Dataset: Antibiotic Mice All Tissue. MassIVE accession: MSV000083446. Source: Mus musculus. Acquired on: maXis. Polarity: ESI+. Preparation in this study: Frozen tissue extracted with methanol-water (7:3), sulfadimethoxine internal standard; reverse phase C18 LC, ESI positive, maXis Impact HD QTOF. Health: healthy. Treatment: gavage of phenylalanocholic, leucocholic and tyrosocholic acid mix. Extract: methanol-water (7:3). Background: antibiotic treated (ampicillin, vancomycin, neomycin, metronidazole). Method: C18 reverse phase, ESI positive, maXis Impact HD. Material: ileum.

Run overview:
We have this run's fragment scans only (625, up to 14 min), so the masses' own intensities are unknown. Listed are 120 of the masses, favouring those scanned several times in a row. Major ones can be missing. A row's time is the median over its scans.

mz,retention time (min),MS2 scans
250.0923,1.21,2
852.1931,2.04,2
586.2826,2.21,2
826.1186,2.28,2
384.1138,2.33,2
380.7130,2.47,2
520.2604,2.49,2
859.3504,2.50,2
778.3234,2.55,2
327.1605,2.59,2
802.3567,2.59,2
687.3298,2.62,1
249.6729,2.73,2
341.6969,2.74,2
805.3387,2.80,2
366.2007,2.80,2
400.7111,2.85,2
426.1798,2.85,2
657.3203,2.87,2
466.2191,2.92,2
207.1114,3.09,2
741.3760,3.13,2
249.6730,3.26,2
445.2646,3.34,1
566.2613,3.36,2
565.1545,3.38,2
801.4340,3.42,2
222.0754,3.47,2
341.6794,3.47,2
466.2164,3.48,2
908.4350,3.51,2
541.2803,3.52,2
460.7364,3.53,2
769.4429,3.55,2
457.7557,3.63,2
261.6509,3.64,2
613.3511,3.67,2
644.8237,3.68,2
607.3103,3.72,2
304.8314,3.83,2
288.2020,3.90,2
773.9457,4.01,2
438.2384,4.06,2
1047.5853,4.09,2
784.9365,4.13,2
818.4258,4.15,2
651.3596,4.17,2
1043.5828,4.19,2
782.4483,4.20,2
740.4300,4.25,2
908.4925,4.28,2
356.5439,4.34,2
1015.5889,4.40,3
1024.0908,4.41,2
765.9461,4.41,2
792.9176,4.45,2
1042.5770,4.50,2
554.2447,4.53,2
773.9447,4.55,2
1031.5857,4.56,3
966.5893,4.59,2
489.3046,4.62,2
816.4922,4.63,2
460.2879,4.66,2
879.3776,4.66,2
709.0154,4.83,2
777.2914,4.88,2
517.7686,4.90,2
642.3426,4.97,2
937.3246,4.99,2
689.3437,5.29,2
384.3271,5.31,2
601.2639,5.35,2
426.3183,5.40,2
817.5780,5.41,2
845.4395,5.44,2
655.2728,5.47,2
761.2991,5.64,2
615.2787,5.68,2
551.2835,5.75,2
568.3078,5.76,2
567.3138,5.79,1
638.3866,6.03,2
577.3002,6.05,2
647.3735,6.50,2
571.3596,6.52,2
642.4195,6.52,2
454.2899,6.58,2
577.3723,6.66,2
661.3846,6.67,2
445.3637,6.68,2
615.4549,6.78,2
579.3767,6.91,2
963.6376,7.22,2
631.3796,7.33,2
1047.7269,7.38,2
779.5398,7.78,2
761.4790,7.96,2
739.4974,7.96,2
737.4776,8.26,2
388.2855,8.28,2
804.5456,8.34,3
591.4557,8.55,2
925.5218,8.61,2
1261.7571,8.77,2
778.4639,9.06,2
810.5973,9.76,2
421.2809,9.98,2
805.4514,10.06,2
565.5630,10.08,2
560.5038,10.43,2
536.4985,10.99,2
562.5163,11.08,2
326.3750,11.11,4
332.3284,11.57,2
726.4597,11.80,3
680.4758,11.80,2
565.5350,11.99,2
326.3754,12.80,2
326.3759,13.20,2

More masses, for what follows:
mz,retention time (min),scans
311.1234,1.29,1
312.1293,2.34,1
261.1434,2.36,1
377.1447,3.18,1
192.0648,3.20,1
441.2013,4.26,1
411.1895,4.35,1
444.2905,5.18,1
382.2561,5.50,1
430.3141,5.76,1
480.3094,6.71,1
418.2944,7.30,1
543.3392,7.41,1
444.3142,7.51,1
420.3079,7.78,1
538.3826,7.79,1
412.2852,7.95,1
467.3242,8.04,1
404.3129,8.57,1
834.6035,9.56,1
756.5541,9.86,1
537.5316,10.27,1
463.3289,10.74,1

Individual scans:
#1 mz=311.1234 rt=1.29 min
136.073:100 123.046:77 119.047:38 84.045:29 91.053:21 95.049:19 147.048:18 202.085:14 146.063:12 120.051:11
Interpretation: Likely Glutamyltyrosine, NC(CCC(=O)NC(Cc1ccc(O)cc1)C(=O)O)C(=O)O (C14H18N2O6, [M+H]+). Estimated probability 0.87.
Possible structures for C14H18N2O6 [M+H]+ (probability):
0.87 Glutamyltyrosine, NC(CCC(=O)NC(Cc1ccc(O)cc1)C(=O)O)C(=O)O
0.13 other
Peaks:
m/z 84.045 C4H6NO+
m/z 91.053 C7H7+ benzyl/tropylium
m/z 95.049 C6H7O+ from *c1ccc(O)cc1
m/z 202.085 C12H12NO2+

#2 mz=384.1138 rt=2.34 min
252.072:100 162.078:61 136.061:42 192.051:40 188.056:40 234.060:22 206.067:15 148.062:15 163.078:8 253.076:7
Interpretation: S-N6-succinyladenosine, C14H17N5O8, [M+H]+, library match (level 2). SMILES O=C(O)CC(Nc1ncnc2c1ncn2C1OC(CO)C(O)C1O)C(=O)O.
Peaks:
m/z 148.062 C6H6N5+
m/z 162.078 C7H8N5+
m/z 252.072 C9H10N5O4+ from *n1cnc2c(NC(CC(=O)O)C(=O)O)ncnc21

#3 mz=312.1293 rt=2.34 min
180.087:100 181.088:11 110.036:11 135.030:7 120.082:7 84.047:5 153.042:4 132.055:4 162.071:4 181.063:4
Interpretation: Likely N2,N2-Dimethylguanosine, CN(C)c1nc2c(ncn2C2OC(CO)C(O)C2O)c(=O)[nH]1 (C12H17N5O5, [M+H]+). Estimated probability 0.84.
Possible structures for C12H17N5O5 [M+H]+ (probability):
0.84 N2,N2-Dimethylguanosine, CN(C)c1nc2c(ncn2C2OC(CO)C(O)C2O)c(=O)[nH]1
0.16 other
Peaks:
m/z 120.082 C8H10N+
m/z 132.055 C7H6N3+
m/z 135.030 C5H3N4O+
m/z 180.087 C7H10N5O+ from *n1cnc2c(=O)[nH]c(N(C)C)nc21

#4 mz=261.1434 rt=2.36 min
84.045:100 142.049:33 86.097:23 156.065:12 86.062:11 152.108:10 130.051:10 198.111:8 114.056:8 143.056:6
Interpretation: Likely gamma-Glutamylleucine, CC(C)CC(NC(=O)CCC(N)C(=O)O)C(=O)O or a close isomer (C11H20N2O5, [M+H]+). Estimated probability 0.86.
Possible structures for C11H20N2O5 [M+H]+ (probability):
0.45 gamma-Glutamylleucine, CC(C)CC(NC(=O)CCC(N)C(=O)O)C(=O)O
0.05 gamma-Glu-Ile, CCC(C)C(NC(=O)CCC(N)C(=O)O)C(=O)O
0.04 CC(C)CC(NC(CCC(N)=O)C(=O)O)C(=O)O
0.03 Glu-Leu, CC(C)CC(NC(=O)C(N)CCC(=O)O)C(=O)O
0.43 other
Peaks:
m/z 84.045 C4H6NO+
m/z 86.097 C5H12N+
m/z 114.056 C5H8NO2+
m/z 142.049 C6H8NO3+
m/z 156.065 C7H10NO3+
m/z 198.111 C10H16NO3+

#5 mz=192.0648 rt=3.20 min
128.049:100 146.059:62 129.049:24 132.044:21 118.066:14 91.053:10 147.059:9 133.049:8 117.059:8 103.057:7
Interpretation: [M+H]+ of (2-oxo-2,3-dihydro-1H-indol-3-yl)acetic acid (C10H9NO3); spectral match. O=C(O)CC1C(=O)Nc2ccccc21 Ambiguous: 2-oxo-1,2,3,4-tetrahydroquinoline-4-carboxylic acid (O=C1CC(C(=O)O)c2ccccc2N1) fits too.
Peaks:
m/z 91.053 C7H7+
m/z 118.066 C8H8N+
m/z 128.049 C9H6N+
m/z 132.044 C8H6NO+
m/z 146.059 C9H8NO+

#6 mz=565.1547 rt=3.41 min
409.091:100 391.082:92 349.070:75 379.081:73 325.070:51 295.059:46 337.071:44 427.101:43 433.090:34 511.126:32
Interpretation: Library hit: Isoschaftoside; C26H28O14; [M+H]+; O=c1cc(-c2ccc(O)cc2)oc2c(C3OC(CO)C(O)C(O)C3O)c(O)c(C3OCC(O)C(O)C3O)c(O)c12.
Peaks:
m/z 295.059 C17H11O5+
m/z 325.070 C18H13O6+
m/z 337.071 C19H13O6+
m/z 391.082 C15H19O12+
m/z 427.101 C22H19O9+
m/z 433.090 C24H17O8+
m/z 511.126 C26H23O11+

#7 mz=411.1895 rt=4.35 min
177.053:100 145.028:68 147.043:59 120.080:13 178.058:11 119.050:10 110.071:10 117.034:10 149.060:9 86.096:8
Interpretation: Likely COc1cc(C=CC(=O)NCCCCNC(=O)C=Cc2ccc(O)cc2)ccc1O (C23H26N2O5, [M+H]+). Estimated probability 0.76.
Possible structures for C23H26N2O5 [M+H]+ (probability):
0.76 COc1cc(C=CC(=O)NCCCCNC(=O)C=Cc2ccc(O)cc2)ccc1O
0.24 other
Peaks:
m/z 86.096 C5H12N+
m/z 117.034 C8H5O+
m/z 119.050 C8H7O+ from *C=Cc1ccc(O)cc1
m/z 120.080 C8H10N+
m/z 145.028 C9H5O2+
m/z 147.043 C9H7O2+ coumaroyl acylium
m/z 149.060 C9H9O2+
m/z 177.053 C10H9O3+ feruloyl acylium

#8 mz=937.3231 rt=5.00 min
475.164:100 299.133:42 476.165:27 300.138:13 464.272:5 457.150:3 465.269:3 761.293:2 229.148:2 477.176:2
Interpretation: Tentatively Bilirubin diglucuronide, C=CC1=C(C)C(=Cc2[nH]c(Cc3[nH]c(C=C4NC(=O)C(C)=C4C=C)c(C)c3CCC(=O)OC3OC(C(=O)O)C(O)C(O)C3O)c(CCC(=O)OC3OC(C(=O)O)C(O)C(O)C3O)c2C)NC1=O or a related isomer (C45H52N4O18, [M+H]+). Estimated probability 0.52.
Possible structures for C45H52N4O18 [M+H]+ (probability):
0.30 Bilirubin diglucuronide, C=CC1=C(C)C(=Cc2[nH]c(Cc3[nH]c(C=C4NC(=O)C(C)=C4C=C)c(C)c3CCC(=O)OC3OC(C(=O)O)C(O)C(O)C3O)c(CCC(=O)OC3OC(C(=O)O)C(O)C(O)C3O)c2C)NC1=O
0.04 C=CC1=C(C)C(OC(=O)C2OC(O)C(O)C(O)C2O)=NC1=Cc1[nH]c(Cc2[nH]c(C=C3N=C(OC(=O)C4OC(O)C(O)C(O)C4O)C(C=C)=C3C)c(C)c2CCC(=O)O)c(CCC(=O)O)c1C
0.66 other

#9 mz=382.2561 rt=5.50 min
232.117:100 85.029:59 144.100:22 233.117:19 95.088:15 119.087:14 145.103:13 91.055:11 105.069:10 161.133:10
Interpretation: acylcarnitine; CAR 14:3;O; C21H35NO5; [M+H]+.
Peaks:
m/z 85.029 C4H5O2+
m/z 91.055 C7H7+
m/z 105.069 C8H9+
m/z 119.087 C9H11+
m/z 144.100 C7H14NO2+
m/z 161.133 C12H17+
m/z 232.117 C10H18NO5+

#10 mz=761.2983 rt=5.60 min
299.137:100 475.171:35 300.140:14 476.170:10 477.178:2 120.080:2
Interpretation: Tentatively Bilirubin glucuronide, C=CC1=C(C)C(=Cc2[nH]c(Cc3[nH]c(C=C4NC(=O)C(C)=C4C=C)c(C)c3CCC(=O)O)c(CCC(=O)OC3OC(C(=O)O)C(O)C(O)C3O)c2C)NC1=O or a related isomer (C39H44N4O12, [M+H]+). Estimated probability 0.53. Likely class: Tetrapyrroles and derivatives.
Possible structures for C39H44N4O12 [M+H]+ (probability):
0.23 Bilirubin glucuronide, C=CC1=C(C)C(=Cc2[nH]c(Cc3[nH]c(C=C4NC(=O)C(C)=C4C=C)c(C)c3CCC(=O)O)c(CCC(=O)OC3OC(C(=O)O)C(O)C(O)C3O)c2C)NC1=O
0.21 mono(glucosyluronic acid)bilirubin, C=CC1=C(C)C(=Cc2[nH]c(Cc3[nH]c(C=C4NC(=O)C(C)=C4C=C)c(C)c3CCC(=O)OC3OC(C(=O)O)C(O)C(O)C3O)c(CCC(=O)O)c2C)NC1=O
0.03 C=CC1=C(C)C(=Cc2[nH]c(Cc3[nH]c(C=C4NC(=O)C(C)=C4C=C)c(C)c3CCC(=O)O)c(CCC(=O)OC3C(O)C(O)OC(C(=O)O)C3O)c2C)NC1=O
0.03 C=CC1=C(C)C(=Cc2[nH]c(Cc3[nH]c(C=C4NC(=O)C(C)=C4C=C)c(C)c3CCC(=O)O)c(CCC(=O)OC3C(O)OC(C(=O)O)C(O)C3O)c2C)NC1=O
0.50 other
Peaks:
m/z 299.137 C17H19N2O3+

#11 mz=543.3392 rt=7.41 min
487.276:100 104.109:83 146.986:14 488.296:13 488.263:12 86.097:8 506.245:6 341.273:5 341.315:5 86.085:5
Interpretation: A weak lead: LPS 18:0, C24H48NO9P, [M+NH4]+. This ion alone may not settle the call. Estimated probability 0.62.
Peaks:
m/z 86.097 C5H12N+
m/z 341.315 C20H41N2O2+
m/z 487.276 C20H44N2O9P+
m/z 488.296 C21H47NO9P+

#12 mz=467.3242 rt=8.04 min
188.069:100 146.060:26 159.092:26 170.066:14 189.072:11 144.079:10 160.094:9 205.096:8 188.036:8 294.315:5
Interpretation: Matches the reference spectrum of FA 18:2 amide of tryptophan: C29H42N2O3, ion [M+H]+.
Peaks:
m/z 144.079 C10H10N+
m/z 146.060 C9H8NO+
m/z 159.092 C10H11N2+
m/z 188.069 C11H10NO2+
m/z 205.096 C11H13N2O2+

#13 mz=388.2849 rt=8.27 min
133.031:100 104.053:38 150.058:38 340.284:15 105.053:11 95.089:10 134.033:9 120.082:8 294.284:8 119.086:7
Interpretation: Neutral formula C21H41NO3S ([M+H]+); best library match Met-C16:0, SMILES CCCCCCCCCCCCCCCC(=O)NC(CCSC)C(=O)O. Chain, branch and double-bond positions are not determined.
Peaks:
m/z 104.053 C4H10NS+
m/z 105.053 C4H9O3+
m/z 133.031 C5H9O2S+
m/z 150.058 C5H12NO2S+
m/z 340.284 C20H38NO3+

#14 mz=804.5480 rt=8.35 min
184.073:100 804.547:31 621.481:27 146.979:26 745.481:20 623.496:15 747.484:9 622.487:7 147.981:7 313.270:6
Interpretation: [M+H]+ of PC 38:7, C46H78NO8P. Estimated probability 0.90.
Peaks:
m/z 184.073 C5H15NO4P+
m/z 313.270 C19H37O3+
m/z 745.481 C43H70O8P+
m/z 804.547 C46H79NO8P+ (precursor)

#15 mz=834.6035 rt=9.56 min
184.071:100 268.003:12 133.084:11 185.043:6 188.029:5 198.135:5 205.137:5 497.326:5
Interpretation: A weak lead: PC 40:6, C48H84NO8P, [M+H]+. This scan alone may not settle the call. Estimated probability 0.53.
Peaks:
m/z 184.071 C5H15NO4P+
m/z 185.043 C8H9O5+

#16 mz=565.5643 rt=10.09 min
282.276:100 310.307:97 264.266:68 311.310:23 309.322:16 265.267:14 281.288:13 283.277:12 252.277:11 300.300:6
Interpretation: Likely N-[2-(hexadecanoylamino)ethyl]octadecanamide, CCCCCCCCCCCCCCCCCC(=O)NCCNC(=O)CCCCCCCCCCCCCCC or a close isomer (C36H72N2O2, [M+H]+). Estimated probability 0.70.
Peaks:
m/z 264.266 C18H34N+
m/z 282.276 C18H36NO+
m/z 310.307 C20H40NO+

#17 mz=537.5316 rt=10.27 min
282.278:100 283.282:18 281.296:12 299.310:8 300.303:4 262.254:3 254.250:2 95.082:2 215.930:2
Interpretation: Tentatively N-[2-(hexadecanoylamino)ethyl]hexadecanamide, CCCCCCCCCCCCCCCC(=O)NCCNC(=O)CCCCCCCCCCCCCCC or a related isomer (C34H68N2O2, [M+H]+). Estimated probability 0.68.
Peaks:
m/z 281.296 C18H37N2+
m/z 282.278 C18H36NO+

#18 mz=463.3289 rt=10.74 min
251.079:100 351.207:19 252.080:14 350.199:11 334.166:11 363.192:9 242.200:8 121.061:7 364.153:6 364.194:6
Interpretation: Tentatively 1,4-bis(octylamino)anthracene-9,10-dione, CCCCCCCCNc1ccc(NCCCCCCCC)c2c1C(=O)c1ccccc1C2=O or a related isomer (C30H42N2O2, [M+H]+). Estimated probability 0.52.
Peaks:
m/z 251.079 C15H11N2O2+
m/z 351.207 C22H27N2O2+

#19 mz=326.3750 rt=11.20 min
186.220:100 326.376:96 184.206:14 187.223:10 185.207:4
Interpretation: Didecyl-dimethylammonium, CCCCCCCCCC[N+](C)(C)CCCCCCCCCC or a close isomer (C22H48N, [M]+). Estimated probability 0.96.
Peaks:
m/z 184.206 C12H26N+
m/z 186.220 C12H28N+
m/z 326.376 C22H48N+ (precursor)

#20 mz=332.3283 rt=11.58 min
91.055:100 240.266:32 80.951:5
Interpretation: Benzyl-dimethyl-tetradecylammonium, CCCCCCCCCCCCCC[N+](C)(C)Cc1ccccc1 or a close isomer (C23H42N, [M]+). Estimated probability 0.94.
Peaks:
m/z 91.055 C7H7+
m/z 240.266 C16H34N+

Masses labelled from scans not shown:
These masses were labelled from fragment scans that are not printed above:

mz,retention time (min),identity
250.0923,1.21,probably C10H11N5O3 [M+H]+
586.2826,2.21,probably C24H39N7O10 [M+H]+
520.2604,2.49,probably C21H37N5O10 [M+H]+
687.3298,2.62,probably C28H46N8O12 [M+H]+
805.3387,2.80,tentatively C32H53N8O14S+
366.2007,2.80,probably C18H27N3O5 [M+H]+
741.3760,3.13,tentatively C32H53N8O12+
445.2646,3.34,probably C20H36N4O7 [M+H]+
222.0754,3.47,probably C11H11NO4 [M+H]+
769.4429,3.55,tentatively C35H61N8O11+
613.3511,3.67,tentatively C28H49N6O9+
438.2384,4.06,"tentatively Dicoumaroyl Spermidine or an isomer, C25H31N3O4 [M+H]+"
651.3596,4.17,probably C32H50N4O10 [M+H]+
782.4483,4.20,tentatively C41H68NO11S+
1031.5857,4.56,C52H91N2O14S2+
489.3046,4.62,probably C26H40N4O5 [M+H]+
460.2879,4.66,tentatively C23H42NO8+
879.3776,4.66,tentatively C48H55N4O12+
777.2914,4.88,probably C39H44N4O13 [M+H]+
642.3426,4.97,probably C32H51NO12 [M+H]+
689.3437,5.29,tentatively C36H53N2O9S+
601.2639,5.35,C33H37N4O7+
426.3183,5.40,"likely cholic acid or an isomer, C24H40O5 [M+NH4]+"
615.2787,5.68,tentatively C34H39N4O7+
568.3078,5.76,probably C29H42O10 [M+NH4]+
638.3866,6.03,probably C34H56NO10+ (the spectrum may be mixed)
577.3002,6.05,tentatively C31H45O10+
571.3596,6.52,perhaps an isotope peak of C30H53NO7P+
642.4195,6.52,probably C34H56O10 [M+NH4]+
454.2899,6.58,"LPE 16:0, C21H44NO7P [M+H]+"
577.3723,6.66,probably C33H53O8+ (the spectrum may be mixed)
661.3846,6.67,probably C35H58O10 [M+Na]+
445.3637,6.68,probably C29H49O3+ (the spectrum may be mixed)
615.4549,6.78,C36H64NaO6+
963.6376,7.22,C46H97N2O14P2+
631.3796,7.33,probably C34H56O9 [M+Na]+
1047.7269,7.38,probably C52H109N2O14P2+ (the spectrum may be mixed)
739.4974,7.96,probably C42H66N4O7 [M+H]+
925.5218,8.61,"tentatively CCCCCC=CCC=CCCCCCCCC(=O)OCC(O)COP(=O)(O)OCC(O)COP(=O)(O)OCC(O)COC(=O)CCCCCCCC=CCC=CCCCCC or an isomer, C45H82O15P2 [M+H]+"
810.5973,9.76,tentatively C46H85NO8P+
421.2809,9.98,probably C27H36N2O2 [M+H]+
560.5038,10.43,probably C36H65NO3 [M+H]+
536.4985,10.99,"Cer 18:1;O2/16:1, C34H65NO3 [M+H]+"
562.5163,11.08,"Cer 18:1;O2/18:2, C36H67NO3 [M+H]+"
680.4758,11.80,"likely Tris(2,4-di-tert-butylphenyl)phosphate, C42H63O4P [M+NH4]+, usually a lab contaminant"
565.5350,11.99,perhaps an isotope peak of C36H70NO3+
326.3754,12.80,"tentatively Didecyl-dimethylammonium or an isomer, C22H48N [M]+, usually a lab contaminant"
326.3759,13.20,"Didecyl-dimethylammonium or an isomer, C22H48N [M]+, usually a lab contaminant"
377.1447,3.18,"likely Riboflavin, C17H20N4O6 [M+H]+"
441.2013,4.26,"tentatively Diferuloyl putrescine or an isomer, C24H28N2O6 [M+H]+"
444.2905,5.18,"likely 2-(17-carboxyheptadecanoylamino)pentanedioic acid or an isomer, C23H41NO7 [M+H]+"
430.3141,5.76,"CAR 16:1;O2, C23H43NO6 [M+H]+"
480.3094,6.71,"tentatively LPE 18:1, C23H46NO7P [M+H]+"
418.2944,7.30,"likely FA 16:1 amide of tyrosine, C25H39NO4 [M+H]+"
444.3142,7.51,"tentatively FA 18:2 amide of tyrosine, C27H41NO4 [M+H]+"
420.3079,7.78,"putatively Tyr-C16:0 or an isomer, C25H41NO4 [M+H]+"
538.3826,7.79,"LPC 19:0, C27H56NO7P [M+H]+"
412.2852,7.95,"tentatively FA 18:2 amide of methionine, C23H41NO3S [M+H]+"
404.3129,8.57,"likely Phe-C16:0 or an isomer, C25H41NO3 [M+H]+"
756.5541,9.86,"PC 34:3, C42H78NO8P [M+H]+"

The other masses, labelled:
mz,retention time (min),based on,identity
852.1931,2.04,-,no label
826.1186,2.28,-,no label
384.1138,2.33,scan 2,"putatively S-N6-succinyladenosine, C14H17N5O8 [M+H]+"
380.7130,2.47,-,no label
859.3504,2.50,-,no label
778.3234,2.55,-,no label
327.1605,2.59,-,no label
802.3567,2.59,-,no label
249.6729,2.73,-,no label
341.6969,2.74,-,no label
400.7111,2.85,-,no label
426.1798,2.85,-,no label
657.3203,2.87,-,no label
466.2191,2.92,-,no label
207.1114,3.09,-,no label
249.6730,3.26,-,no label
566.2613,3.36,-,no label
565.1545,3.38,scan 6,"putatively Isoschaftoside, C26H28O14 [M+H]+"
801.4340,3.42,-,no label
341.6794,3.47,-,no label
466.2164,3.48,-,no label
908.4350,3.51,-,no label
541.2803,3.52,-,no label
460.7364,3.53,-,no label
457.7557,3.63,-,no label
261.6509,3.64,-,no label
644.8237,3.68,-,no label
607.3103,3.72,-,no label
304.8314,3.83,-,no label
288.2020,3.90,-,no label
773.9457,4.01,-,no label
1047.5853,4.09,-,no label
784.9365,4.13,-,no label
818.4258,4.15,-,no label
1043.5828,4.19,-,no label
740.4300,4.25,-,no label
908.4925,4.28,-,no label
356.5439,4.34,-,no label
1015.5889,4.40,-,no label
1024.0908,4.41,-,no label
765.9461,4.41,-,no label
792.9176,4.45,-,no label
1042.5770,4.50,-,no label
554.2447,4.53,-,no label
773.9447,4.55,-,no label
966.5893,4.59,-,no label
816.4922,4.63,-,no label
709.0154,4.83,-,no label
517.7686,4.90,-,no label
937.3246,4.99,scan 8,"tentatively Bilirubin diglucuronide or an isomer, C45H52N4O18 [M+H]+"
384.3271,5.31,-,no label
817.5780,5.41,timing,probably [2M+H]+ of the molecule that gives 426.3183 (likely cholic acid or an isomer)
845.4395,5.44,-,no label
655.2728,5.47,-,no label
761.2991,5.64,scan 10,"tentatively Bilirubin glucuronide or an isomer, C39H44N4O12 [M+H]+"
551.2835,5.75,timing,probably [M+H]+ of the molecule that gives 568.3078 (C29H42O10)
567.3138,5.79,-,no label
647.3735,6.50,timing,probably [M+Na]+ of the molecule that gives 642.4195 (C34H56O10)
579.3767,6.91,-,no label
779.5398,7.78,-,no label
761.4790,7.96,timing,probably [M+Na]+ of the molecule that gives 739.4974 (C42H66N4O7)
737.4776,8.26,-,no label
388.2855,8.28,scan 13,"putatively Met-C16:0 or an isomer, C21H41NO3S [M+H]+"
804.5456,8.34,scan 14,"PC 38:7, C46H78NO8P [M+H]+"
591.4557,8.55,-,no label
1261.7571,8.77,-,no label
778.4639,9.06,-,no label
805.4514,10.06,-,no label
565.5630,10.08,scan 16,"likely N-[2-(hexadecanoylamino)ethyl]octadecanamide or an isomer, C36H72N2O2 [M+H]+, usually a lab contaminant"
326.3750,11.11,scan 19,"Didecyl-dimethylammonium or an isomer, C22H48N [M]+, usually a lab contaminant"
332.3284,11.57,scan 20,"Benzyl-dimethyl-tetradecylammonium or an isomer, C23H42N [M]+, usually a lab contaminant"
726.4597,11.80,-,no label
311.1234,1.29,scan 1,"likely Glutamyltyrosine, C14H18N2O6 [M+H]+"
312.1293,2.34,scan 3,"likely N2,N2-Dimethylguanosine, C12H17N5O5 [M+H]+"
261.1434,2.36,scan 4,"likely gamma-Glutamylleucine or an isomer, C11H20N2O5 [M+H]+"
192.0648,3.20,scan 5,"putatively (2-oxo-2,3-dihydro-1H-indol-3-yl)acetic acid or an isomer, C10H9NO3 [M+H]+"
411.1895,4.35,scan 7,"likely COc1cc(C=CC(=O)NCCCCNC(=O)C=Cc2ccc(O)cc2)ccc1O, C23H26N2O5 [M+H]+"
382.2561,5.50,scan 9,"CAR 14:3;O, C21H35NO5 [M+H]+"
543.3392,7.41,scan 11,"tentatively LPS 18:0, C24H48NO9P [M+NH4]+"
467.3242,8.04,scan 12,"putatively FA 18:2 amide of tryptophan, C29H42N2O3 [M+H]+"
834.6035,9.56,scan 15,"tentatively PC 40:6, C48H84NO8P [M+H]+"
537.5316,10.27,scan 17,"tentatively N-[2-(hexadecanoylamino)ethyl]hexadecanamide or an isomer, C34H68N2O2 [M+H]+, usually a lab contaminant"
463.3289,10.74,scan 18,"tentatively 1,4-bis(octylamino)anthracene-9,10-dione or an isomer, C30H42N2O2 [M+H]+, usually a lab contaminant"

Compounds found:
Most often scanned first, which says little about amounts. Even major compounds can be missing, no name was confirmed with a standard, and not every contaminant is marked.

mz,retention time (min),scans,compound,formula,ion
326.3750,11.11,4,"Didecyl-dimethylammonium or an isomer, usually a lab contaminant",C22H48N,[M]+
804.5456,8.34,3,PC 38:7,C46H78NO8P,[M+H]+
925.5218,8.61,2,tentatively CCCCCC=CCC=CCCCCCCCC(=O)OCC(O)COP(=O)(O)OCC(O)COP(=O)(O)OCC(O)COC(=O)CCCCCCCC=CCC=CCCCCC or an isomer,C45H82O15P2,[M+H]+
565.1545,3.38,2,putatively Isoschaftoside,C26H28O14,[M+H]+
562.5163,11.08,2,Cer 18:1;O2/18:2,C36H67NO3,[M+H]+
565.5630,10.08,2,"likely N-[2-(hexadecanoylamino)ethyl]octadecanamide or an isomer, usually a lab contaminant",C36H72N2O2,[M+H]+
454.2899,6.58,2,LPE 16:0,C21H44NO7P,[M+H]+
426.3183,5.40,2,likely cholic acid or an isomer,C24H40O5,[M+NH4]+
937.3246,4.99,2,tentatively Bilirubin diglucuronide or an isomer,C45H52N4O18,[M+H]+
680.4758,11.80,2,"likely Tris(2,4-di-tert-butylphenyl)phosphate, usually a lab contaminant",C42H63O4P,[M+NH4]+
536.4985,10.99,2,Cer 18:1;O2/16:1,C34H65NO3,[M+H]+
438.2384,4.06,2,tentatively Dicoumaroyl Spermidine or an isomer,C25H31N3O4,[M+H]+
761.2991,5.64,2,tentatively Bilirubin glucuronide or an isomer,C39H44N4O12,[M+H]+
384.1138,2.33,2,putatively S-N6-succinyladenosine,C14H17N5O8,[M+H]+
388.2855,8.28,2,putatively Met-C16:0 or an isomer,C21H41NO3S,[M+H]+
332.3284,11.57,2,"Benzyl-dimethyl-tetradecylammonium or an isomer, usually a lab contaminant",C23H42N,[M]+
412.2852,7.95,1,tentatively FA 18:2 amide of methionine,C23H41NO3S,[M+H]+
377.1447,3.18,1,likely Riboflavin,C17H20N4O6,[M+H]+
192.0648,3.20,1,"putatively (2-oxo-2,3-dihydro-1H-indol-3-yl)acetic acid or an isomer",C10H9NO3,[M+H]+
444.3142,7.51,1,tentatively FA 18:2 amide of tyrosine,C27H41NO4,[M+H]+
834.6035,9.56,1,tentatively PC 40:6,C48H84NO8P,[M+H]+
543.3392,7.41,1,tentatively LPS 18:0,C24H48NO9P,[M+NH4]+
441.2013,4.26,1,tentatively Diferuloyl putrescine or an isomer,C24H28N2O6,[M+H]+
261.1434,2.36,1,likely gamma-Glutamylleucine or an isomer,C11H20N2O5,[M+H]+
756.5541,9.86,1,PC 34:3,C42H78NO8P,[M+H]+
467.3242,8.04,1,putatively FA 18:2 amide of tryptophan,C29H42N2O3,[M+H]+
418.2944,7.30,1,likely FA 16:1 amide of tyrosine,C25H39NO4,[M+H]+
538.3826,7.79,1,LPC 19:0,C27H56NO7P,[M+H]+
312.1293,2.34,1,"likely N2,N2-Dimethylguanosine",C12H17N5O5,[M+H]+
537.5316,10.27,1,"tentatively N-[2-(hexadecanoylamino)ethyl]hexadecanamide or an isomer, usually a lab contaminant",C34H68N2O2,[M+H]+
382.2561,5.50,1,CAR 14:3;O,C21H35NO5,[M+H]+
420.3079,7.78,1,putatively Tyr-C16:0 or an isomer,C25H41NO4,[M+H]+
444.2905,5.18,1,likely 2-(17-carboxyheptadecanoylamino)pentanedioic acid or an isomer,C23H41NO7,[M+H]+
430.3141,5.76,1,CAR 16:1;O2,C23H43NO6,[M+H]+
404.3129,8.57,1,likely Phe-C16:0 or an isomer,C25H41NO3,[M+H]+
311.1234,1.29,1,likely Glutamyltyrosine,C14H18N2O6,[M+H]+
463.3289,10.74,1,"tentatively 1,4-bis(octylamino)anthracene-9,10-dione or an isomer, usually a lab contaminant",C30H42N2O2,[M+H]+
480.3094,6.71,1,tentatively LPE 18:1,C23H46NO7P,[M+H]+
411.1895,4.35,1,likely COc1cc(C=CC(=O)NCCCCNC(=O)C=Cc2ccc(O)cc2)ccc1O,C23H26N2O5,[M+H]+